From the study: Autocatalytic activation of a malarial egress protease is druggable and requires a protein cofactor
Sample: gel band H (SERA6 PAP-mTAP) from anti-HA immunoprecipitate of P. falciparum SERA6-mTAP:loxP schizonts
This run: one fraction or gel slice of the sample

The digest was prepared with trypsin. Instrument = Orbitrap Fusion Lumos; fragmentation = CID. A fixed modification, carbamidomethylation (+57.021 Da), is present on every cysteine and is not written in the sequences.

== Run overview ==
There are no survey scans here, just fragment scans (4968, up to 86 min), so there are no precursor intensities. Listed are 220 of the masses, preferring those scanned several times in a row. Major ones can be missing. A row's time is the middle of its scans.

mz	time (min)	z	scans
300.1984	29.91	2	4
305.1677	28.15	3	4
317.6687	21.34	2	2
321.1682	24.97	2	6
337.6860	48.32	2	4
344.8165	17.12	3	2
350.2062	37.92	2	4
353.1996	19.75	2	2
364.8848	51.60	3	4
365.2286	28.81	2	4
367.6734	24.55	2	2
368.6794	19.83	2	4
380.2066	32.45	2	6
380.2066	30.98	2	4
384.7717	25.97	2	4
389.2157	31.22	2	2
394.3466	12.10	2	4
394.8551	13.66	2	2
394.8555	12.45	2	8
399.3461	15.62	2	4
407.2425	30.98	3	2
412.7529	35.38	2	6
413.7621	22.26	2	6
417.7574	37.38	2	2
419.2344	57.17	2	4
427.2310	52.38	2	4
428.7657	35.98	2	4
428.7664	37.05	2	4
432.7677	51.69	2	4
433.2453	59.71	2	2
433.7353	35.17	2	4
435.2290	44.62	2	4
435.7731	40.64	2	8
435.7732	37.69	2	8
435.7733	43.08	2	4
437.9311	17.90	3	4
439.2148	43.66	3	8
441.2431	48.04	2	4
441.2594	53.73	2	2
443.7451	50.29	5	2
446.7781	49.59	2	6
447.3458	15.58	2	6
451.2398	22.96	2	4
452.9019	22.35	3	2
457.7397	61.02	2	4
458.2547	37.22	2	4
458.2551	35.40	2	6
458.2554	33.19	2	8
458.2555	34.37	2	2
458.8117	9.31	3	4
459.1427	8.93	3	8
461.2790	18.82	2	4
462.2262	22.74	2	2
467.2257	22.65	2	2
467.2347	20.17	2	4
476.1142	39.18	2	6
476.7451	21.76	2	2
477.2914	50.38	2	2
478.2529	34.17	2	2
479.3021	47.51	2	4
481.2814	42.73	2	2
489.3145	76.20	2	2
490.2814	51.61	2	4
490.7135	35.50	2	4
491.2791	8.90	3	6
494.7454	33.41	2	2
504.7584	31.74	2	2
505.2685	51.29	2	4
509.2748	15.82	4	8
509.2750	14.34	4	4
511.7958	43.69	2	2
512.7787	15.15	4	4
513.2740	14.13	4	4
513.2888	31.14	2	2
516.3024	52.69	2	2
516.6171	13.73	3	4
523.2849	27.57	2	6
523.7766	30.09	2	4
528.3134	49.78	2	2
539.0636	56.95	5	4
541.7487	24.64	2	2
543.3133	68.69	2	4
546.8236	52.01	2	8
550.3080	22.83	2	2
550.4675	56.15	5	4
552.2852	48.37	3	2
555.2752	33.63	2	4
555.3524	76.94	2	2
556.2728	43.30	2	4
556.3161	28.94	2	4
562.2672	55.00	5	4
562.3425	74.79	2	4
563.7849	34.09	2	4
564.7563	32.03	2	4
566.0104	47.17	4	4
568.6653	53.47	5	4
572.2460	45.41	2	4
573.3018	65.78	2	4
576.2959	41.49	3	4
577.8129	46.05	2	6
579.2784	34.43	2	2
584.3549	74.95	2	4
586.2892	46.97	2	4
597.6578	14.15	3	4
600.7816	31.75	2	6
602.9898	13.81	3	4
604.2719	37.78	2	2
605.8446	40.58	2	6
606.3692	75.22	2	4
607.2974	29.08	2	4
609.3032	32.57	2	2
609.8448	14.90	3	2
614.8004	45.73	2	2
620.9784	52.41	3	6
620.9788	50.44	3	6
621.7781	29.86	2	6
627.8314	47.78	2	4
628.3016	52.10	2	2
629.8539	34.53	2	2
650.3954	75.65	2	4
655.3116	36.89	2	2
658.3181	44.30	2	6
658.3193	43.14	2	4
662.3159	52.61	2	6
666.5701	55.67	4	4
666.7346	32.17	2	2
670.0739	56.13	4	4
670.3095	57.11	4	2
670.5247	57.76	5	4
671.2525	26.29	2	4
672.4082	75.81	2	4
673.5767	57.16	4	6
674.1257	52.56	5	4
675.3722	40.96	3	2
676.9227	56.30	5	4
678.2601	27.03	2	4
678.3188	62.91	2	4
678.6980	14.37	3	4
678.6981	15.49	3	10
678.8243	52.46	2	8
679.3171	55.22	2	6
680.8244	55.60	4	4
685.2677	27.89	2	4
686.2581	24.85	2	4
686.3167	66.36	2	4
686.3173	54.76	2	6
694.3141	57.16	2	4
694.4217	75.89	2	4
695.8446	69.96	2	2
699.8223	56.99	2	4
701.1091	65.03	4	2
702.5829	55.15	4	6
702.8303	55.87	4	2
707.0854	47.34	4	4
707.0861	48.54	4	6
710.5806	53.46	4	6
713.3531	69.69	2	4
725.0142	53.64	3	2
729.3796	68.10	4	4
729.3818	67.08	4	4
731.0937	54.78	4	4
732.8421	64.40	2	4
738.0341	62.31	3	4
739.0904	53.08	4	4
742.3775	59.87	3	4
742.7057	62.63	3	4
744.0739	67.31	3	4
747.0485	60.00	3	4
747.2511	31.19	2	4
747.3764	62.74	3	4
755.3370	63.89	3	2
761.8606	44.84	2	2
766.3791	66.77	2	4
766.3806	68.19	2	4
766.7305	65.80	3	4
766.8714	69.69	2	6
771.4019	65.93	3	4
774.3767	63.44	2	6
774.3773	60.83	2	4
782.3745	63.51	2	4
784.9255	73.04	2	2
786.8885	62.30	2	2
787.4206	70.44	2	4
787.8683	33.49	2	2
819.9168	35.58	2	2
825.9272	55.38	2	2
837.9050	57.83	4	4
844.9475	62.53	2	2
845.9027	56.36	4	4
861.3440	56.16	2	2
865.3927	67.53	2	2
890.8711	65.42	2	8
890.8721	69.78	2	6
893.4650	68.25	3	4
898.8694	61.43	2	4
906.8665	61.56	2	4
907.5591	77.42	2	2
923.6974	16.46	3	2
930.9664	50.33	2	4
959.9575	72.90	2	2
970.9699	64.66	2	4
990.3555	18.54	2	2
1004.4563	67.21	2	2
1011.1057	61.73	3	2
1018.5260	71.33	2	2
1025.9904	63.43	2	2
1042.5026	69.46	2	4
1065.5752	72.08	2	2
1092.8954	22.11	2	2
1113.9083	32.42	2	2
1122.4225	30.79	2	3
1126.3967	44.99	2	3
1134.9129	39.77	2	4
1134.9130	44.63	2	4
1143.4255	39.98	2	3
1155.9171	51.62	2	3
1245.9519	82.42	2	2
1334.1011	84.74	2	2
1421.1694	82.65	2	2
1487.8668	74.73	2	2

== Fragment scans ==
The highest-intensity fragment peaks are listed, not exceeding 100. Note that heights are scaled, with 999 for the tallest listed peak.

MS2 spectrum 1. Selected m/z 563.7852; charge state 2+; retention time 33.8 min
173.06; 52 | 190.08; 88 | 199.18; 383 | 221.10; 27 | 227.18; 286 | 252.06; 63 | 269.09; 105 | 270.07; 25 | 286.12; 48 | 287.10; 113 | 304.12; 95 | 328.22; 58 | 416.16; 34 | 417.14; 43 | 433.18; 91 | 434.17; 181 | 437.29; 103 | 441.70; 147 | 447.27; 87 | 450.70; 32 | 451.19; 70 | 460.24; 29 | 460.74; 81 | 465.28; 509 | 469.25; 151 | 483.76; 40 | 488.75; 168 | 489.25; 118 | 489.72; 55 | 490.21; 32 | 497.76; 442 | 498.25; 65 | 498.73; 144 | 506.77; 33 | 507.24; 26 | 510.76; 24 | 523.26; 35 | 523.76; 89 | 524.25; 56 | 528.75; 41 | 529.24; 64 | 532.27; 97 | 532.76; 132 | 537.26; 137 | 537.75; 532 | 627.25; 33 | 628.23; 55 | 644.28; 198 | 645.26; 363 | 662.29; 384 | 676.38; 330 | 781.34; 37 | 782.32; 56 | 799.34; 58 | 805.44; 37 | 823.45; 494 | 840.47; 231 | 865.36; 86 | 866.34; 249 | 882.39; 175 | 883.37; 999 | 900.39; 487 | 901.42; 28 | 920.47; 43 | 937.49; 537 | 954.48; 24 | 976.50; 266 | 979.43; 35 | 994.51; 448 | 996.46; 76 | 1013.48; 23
Leading candidate: IITHPNFNGN
Est. probability: 0.99
Not ruled out: none
From: Trypsin (P00761, Sus scrofa), a common contaminant
Peak labels:
m/z 173.06: y2-NH3+
m/z 190.08: y2+
m/z 199.18: a2+
m/z 227.18: b2+
m/z 286.12: y3-H2O+
m/z 287.10: y3-NH3+
m/z 304.12: y3+
m/z 328.22: b3+
m/z 433.18: y4-H2O+
m/z 434.17: y4-NH3+
m/z 437.29: a4+
m/z 441.70: y8-H2O++
m/z 447.27: b4-H2O+
m/z 450.70: y8++
m/z 451.19: y4+
m/z 460.24: b8-H2O++
m/z 460.74: b8-NH3++
m/z 465.28: b4+
m/z 469.25: b8++
m/z 488.75: b9-H2O++
m/z 489.25: b9-NH3++
m/z 497.76: b9++
m/z 498.73: y9-NH3++
m/z 507.24: y9++
m/z 645.26: y6-NH3+
m/z 662.29: y6+
m/z 676.38: b6+
m/z 782.32: y7-NH3+
m/z 799.34: y7+
m/z 823.45: b7+
m/z 882.39: y8-H2O+
m/z 883.37: y8-NH3+
m/z 900.39: y8+
m/z 920.47: b8-NH3+
m/z 937.49: b8+
m/z 976.50: b9-H2O+
m/z 994.51: b9+
m/z 996.46: y9-NH3+
m/z 1013.48: y9+

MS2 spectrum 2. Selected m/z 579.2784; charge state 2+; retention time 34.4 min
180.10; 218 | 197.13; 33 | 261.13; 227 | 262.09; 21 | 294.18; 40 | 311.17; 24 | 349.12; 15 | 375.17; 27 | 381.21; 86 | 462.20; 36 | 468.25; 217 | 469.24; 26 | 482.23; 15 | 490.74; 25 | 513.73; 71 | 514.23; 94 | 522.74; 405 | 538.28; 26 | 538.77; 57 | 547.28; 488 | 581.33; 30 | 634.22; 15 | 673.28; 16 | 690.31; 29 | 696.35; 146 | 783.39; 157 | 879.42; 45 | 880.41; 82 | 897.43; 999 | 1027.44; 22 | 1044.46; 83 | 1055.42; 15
Leading candidate: IM[+15.9949]NSDISSFK
Est. probability: 0.99
Not ruled out: none
From: Ring-infected erythrocyte surface antigen (PF3D7_0102200, Q8I0U6)
Peak labels:
m/z 197.13: b2-CH4SO+
m/z 261.13: b2+
m/z 294.18: y2+
m/z 311.17: b3-CH4SO+
m/z 375.17: b3+
m/z 381.21: y3+
m/z 462.20: b4+
m/z 468.25: y4+
m/z 490.74: y9-CH4SO++
m/z 513.73: y9-H2O++
m/z 514.23: y9-NH3++
m/z 522.74: y9++
m/z 547.28: precursor-CH4SO++
m/z 581.33: y5+
m/z 673.28: b6-NH3+
m/z 690.31: b6+
m/z 696.35: y6+
m/z 783.39: y7+
m/z 879.42: y8-H2O+
m/z 880.41: y8-NH3+
m/z 897.43: y8+
m/z 1027.44: y9-NH3+
m/z 1044.46: y9+

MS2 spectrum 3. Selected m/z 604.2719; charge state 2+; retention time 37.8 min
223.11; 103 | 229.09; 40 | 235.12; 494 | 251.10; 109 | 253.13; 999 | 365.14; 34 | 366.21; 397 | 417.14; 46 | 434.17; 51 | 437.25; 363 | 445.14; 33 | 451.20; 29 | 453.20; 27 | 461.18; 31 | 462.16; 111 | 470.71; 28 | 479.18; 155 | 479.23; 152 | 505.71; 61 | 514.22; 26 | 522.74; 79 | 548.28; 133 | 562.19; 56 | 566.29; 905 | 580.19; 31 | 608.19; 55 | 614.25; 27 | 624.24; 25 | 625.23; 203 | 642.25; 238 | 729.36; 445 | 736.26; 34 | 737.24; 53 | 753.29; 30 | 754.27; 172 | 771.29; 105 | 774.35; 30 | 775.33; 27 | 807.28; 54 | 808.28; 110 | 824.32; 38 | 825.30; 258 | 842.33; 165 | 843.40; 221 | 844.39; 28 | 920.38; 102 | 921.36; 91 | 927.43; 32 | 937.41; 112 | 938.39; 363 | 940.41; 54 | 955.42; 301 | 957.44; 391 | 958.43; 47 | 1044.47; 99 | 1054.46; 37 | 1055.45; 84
Leading candidate: YSNNYEAIPH
Est. probability: 0.99
Not ruled out: none
From: Ring-infected erythrocyte surface antigen (PF3D7_1149200, Q8IHN1)
Peak labels:
m/z 223.11: a2+
m/z 229.09: int NN
m/z 235.12: y2-H2O+
m/z 251.10: b2+
m/z 253.13: y2+
m/z 365.14: b3+
m/z 366.21: y3+
m/z 437.25: y4+
m/z 451.20: a4+
m/z 461.18: b4-H2O+
m/z 462.16: b4-NH3+
m/z 470.71: y8-NH3++
m/z 479.18: b4+
m/z 522.74: y9++
m/z 548.28: y5-H2O+
m/z 566.29: y5+
m/z 614.25: a5+
m/z 624.24: b5-H2O+
m/z 625.23: b5-NH3+
m/z 642.25: b5+
m/z 729.36: y6+
m/z 753.29: b6-H2O+
m/z 754.27: b6-NH3+
m/z 771.29: b6+
m/z 824.32: b7-H2O+
m/z 825.30: b7-NH3+
m/z 842.33: b7+
m/z 843.40: y7+
m/z 927.43: a8+
m/z 937.41: b8-H2O+
m/z 938.39: b8-NH3+
m/z 940.41: y8-NH3+
m/z 955.42: b8+
m/z 957.44: y8+
m/z 1044.47: y9+

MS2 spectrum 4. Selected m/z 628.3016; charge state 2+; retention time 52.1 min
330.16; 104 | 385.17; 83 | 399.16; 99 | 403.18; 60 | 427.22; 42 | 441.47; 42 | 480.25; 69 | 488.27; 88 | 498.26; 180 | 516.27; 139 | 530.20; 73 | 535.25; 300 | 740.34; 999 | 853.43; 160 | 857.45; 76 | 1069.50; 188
Leading candidate: SVSELPIMHQD
Est. probability: 0.99
Not ruled out: none
Peak labels:
m/z 330.16: int SEL
m/z 385.17: b4-H2O+
m/z 399.16: y3+
m/z 403.18: b4+
m/z 427.22: y7++
m/z 488.27: a5+
m/z 498.26: b5-H2O+
m/z 516.27: b5+
m/z 530.20: y4+
m/z 535.25: y9++
m/z 740.34: y6+
m/z 853.43: y7+
m/z 857.45: b8+
m/z 1069.50: y9+

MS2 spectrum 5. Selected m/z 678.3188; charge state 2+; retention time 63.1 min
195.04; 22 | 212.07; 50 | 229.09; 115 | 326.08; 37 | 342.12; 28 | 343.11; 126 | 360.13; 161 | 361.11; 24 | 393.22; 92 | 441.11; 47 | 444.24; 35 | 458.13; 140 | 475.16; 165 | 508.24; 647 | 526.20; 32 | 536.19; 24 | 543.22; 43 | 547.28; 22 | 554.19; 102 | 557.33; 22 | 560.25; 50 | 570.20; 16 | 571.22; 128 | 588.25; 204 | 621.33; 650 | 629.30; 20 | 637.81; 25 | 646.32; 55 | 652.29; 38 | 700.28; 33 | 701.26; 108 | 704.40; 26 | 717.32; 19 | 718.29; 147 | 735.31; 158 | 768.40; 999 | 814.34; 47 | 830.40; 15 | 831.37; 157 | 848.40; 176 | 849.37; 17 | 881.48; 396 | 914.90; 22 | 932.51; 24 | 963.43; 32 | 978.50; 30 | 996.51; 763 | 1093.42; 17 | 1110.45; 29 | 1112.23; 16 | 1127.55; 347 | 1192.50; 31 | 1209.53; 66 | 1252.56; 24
Leading candidate: NNMDLFIDM[+15.9949]VK
Est. probability: 0.99
Not ruled out: none
From: Serine-repeat antigen protein 6 (SERA6, Q9TY96)
Peak labels:
m/z 212.07: b2-NH3+
m/z 229.09: b2+
m/z 342.12: b3-H2O+
m/z 343.11: b3-NH3+
m/z 360.13: b3+
m/z 393.22: y3+
m/z 458.13: b4-NH3+
m/z 475.16: b4+
m/z 508.24: y4+
m/z 557.33: y5-CH4SO+
m/z 560.25: a5+
m/z 571.22: b5-NH3+
m/z 588.25: b5+
m/z 621.33: y5+
m/z 646.32: precursor-CH4SO++
m/z 704.40: y6-CH4SO+
m/z 718.29: b6-NH3+
m/z 735.31: b6+
m/z 768.40: y6+
m/z 831.37: b7-NH3+
m/z 848.40: b7+
m/z 881.48: y7+
m/z 932.51: y8-CH4SO+
m/z 963.43: b8+
m/z 978.50: y8-H2O+
m/z 996.51: y8+
m/z 1110.45: b9+
m/z 1127.55: y9+
m/z 1192.50: b10-NH3+
m/z 1209.53: b10+

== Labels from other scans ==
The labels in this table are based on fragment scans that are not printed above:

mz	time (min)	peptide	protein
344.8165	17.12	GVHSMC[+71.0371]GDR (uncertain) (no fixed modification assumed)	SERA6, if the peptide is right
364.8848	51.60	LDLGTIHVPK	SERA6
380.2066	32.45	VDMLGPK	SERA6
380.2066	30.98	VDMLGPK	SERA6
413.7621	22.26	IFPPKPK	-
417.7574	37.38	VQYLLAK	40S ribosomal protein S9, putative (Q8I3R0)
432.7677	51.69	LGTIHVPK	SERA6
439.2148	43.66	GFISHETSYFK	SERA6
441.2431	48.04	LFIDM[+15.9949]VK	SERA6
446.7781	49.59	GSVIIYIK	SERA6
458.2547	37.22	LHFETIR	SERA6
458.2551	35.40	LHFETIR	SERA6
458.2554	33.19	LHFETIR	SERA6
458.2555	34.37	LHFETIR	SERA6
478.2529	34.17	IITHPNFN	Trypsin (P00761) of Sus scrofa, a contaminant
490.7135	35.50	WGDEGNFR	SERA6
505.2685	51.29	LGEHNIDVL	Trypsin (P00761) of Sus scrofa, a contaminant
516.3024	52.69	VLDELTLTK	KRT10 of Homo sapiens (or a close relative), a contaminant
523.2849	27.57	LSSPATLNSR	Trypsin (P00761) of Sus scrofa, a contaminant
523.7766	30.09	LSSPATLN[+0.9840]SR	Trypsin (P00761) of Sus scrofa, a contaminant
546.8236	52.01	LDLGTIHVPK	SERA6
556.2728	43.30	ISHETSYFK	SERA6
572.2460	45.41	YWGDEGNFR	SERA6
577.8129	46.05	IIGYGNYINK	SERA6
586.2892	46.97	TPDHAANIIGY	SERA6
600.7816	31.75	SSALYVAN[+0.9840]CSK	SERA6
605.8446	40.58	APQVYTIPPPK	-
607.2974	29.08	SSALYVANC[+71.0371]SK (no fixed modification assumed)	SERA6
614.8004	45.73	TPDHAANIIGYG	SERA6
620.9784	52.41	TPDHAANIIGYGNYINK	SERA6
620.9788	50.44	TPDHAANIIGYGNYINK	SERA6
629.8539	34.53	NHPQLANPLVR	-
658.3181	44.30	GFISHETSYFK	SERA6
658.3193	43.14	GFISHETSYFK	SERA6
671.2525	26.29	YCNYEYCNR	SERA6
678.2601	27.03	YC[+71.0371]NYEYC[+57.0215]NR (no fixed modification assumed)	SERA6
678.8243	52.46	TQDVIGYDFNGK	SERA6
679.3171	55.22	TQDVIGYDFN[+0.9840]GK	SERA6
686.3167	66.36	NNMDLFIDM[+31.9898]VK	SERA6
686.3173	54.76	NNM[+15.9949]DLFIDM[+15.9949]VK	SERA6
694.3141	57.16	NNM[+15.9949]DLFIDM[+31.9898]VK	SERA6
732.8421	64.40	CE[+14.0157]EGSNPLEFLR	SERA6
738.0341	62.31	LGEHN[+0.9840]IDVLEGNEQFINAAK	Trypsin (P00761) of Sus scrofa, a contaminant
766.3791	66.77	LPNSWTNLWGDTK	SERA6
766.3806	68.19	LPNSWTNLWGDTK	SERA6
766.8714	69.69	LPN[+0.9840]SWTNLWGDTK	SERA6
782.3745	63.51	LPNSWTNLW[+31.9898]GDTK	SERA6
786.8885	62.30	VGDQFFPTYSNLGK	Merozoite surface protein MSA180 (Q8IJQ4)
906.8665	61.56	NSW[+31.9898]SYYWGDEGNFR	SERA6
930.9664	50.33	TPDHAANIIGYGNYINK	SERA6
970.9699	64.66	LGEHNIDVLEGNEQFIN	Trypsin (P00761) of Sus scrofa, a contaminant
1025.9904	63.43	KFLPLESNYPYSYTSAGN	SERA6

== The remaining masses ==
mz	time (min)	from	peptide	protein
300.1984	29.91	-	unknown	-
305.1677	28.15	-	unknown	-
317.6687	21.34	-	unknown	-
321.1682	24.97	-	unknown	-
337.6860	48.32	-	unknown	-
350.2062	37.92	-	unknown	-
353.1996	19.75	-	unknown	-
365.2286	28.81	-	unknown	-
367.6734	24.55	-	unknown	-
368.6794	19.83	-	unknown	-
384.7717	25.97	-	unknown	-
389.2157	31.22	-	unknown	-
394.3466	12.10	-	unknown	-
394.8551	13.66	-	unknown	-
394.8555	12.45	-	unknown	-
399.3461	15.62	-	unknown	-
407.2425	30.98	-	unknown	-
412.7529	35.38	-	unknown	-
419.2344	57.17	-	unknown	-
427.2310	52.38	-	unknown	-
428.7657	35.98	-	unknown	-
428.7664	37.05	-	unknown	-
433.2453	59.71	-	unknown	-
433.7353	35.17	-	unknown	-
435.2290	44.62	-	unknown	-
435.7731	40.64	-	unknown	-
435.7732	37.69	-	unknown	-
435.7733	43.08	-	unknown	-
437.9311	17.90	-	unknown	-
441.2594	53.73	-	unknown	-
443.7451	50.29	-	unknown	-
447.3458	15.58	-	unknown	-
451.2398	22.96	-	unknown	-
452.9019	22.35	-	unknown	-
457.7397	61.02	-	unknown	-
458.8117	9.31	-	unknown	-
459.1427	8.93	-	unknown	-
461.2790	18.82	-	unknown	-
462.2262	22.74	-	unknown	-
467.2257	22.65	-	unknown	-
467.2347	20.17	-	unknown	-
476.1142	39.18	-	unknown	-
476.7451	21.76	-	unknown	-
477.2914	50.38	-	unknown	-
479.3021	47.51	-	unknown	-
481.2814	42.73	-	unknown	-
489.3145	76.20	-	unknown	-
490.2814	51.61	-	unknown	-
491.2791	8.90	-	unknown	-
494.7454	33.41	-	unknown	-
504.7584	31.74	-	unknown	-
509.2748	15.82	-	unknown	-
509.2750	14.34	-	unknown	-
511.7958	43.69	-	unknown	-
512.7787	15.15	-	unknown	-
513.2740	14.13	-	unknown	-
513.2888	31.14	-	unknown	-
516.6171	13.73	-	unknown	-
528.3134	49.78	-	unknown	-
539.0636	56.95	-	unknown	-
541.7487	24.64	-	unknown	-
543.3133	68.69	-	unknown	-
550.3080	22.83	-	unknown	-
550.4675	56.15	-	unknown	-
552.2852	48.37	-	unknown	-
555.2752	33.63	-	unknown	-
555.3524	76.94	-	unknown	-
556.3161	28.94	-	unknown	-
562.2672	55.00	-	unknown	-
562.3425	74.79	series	likely an ethoxylated polymer, one of a series 44.026 Da apart in neutral mass	-
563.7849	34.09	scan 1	IITHPNFNGN	Trypsin (P00761) of Sus scrofa, a contaminant
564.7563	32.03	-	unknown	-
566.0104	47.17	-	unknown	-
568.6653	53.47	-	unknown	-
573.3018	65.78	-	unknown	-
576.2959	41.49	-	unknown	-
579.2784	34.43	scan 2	IM[+15.9949]NSDISSFK	Ring-infected erythrocyte surface antigen (Q8I0U6)
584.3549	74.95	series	likely an ethoxylated polymer, one of a series 44.026 Da apart in neutral mass	-
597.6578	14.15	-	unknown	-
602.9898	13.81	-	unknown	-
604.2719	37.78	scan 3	YSNNYEAIPH	Ring-infected erythrocyte surface antigen (Q8IHN1)
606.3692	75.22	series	likely an ethoxylated polymer, one of a series 44.026 Da apart in neutral mass	-
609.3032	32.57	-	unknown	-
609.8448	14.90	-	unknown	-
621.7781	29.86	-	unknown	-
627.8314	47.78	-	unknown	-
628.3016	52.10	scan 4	SVSELPIMHQD	-
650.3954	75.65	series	likely an ethoxylated polymer, one of a series 44.026 Da apart in neutral mass	-
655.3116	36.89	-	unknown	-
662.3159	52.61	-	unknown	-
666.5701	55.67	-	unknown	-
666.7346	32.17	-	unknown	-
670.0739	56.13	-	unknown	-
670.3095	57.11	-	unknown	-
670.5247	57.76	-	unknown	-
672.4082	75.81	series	likely an ethoxylated polymer, one of a series 44.026 Da apart in neutral mass	-
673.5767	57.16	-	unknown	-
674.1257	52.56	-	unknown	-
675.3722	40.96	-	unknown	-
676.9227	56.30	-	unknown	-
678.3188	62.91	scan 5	NNMDLFIDM[+15.9949]VK	SERA6
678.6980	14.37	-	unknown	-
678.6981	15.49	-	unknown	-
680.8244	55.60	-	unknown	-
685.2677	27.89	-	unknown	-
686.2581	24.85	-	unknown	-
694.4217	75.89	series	likely an ethoxylated polymer, one of a series 44.026 Da apart in neutral mass	-
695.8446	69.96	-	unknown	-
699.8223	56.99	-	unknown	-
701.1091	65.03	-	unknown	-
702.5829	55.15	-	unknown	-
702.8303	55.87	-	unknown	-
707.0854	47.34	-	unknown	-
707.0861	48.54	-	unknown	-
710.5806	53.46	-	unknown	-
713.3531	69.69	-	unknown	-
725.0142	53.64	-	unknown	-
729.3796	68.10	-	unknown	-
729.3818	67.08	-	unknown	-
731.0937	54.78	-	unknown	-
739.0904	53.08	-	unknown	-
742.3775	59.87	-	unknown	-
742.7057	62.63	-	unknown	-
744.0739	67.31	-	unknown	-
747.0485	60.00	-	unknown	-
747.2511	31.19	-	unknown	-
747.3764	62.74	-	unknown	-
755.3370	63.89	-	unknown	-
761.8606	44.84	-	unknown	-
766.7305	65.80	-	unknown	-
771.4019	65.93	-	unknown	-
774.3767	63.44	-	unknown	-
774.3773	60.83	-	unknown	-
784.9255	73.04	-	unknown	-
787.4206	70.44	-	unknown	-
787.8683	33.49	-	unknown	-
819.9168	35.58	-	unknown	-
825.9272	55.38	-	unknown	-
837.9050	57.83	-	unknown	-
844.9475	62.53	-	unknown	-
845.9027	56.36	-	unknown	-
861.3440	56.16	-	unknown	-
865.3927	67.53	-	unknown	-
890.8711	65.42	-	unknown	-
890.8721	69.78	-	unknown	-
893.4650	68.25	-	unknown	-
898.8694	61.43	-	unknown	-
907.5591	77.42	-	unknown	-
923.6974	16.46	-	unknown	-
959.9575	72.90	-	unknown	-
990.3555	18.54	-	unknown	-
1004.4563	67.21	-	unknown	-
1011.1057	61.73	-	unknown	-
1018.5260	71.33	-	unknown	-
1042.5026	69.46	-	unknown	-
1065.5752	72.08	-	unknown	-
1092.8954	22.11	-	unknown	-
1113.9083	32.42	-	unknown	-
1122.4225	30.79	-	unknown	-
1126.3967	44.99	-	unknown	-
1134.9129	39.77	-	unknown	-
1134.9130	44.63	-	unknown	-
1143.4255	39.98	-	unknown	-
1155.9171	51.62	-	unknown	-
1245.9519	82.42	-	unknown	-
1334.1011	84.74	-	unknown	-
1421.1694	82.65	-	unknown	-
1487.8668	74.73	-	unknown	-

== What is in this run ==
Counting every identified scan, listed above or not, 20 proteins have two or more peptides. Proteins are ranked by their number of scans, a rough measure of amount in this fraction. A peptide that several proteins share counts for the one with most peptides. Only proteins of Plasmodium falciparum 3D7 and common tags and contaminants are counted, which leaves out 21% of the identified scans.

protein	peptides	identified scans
Serine-repeat antigen protein 6 (SERA6, Q9TY96)	101	404
Trypsin (P00761, Sus scrofa), a common contaminant	44	173
60S ribosomal protein L5, putative (PF3D7_1424100, Q8ILL3)	13	29
60S ribosomal protein L7a (PF3D7_1424400, Q8ILL2)	12	25
Keratin, type II cytoskeletal 1 (KRT1, P04264, Homo sapiens), a common contaminant	11	20
Keratin, type I cytoskeletal 10 (KRT10, P13645, Homo sapiens), a common contaminant	10	19
Merozoite surface protein MSA180 (PF3D7_1014100, Q8IJQ4)	9	17
Exported protein 2 (PF3D7_1471100, Q8IKC8)	7	16
Keratin, type I cytoskeletal 9 (KRT9, P35527, Homo sapiens), a common contaminant	8	15
Ring-infected erythrocyte surface antigen (PF3D7_0102200, Q8I0U6)	5	14
Ring-infected erythrocyte surface antigen (PF3D7_1149200, Q8IHN1)	5	12
Keratin, type II cytoskeletal 2 epidermal (KRT2, P35908, Homo sapiens), a common contaminant	5	10
40S ribosomal protein S9, putative (PF3D7_0520000, Q8I3R0)	5	8
Alpha-S1-casein (CSN1S1, P02662, Bos taurus), a common contaminant	3	6
Keratin, type I cytoskeletal 14 (KRT14, P02533, Homo sapiens), a common contaminant	2	6
Albumin (ALB, P02769, Bos taurus), a common contaminant	3	5
Nucleosome assembly protein (PF3D7_0919000, Q8I2W3)	3	5
RanBP2-type domain-containing protein (PF3D7_0722000, Q8IBN2)	2	4
Small ribosomal subunit protein eS1 (RPS3A, O97313)	2	3
Membrane associated histidine-rich protein 1 (PF3D7_1370300, C0H5L9)	2	3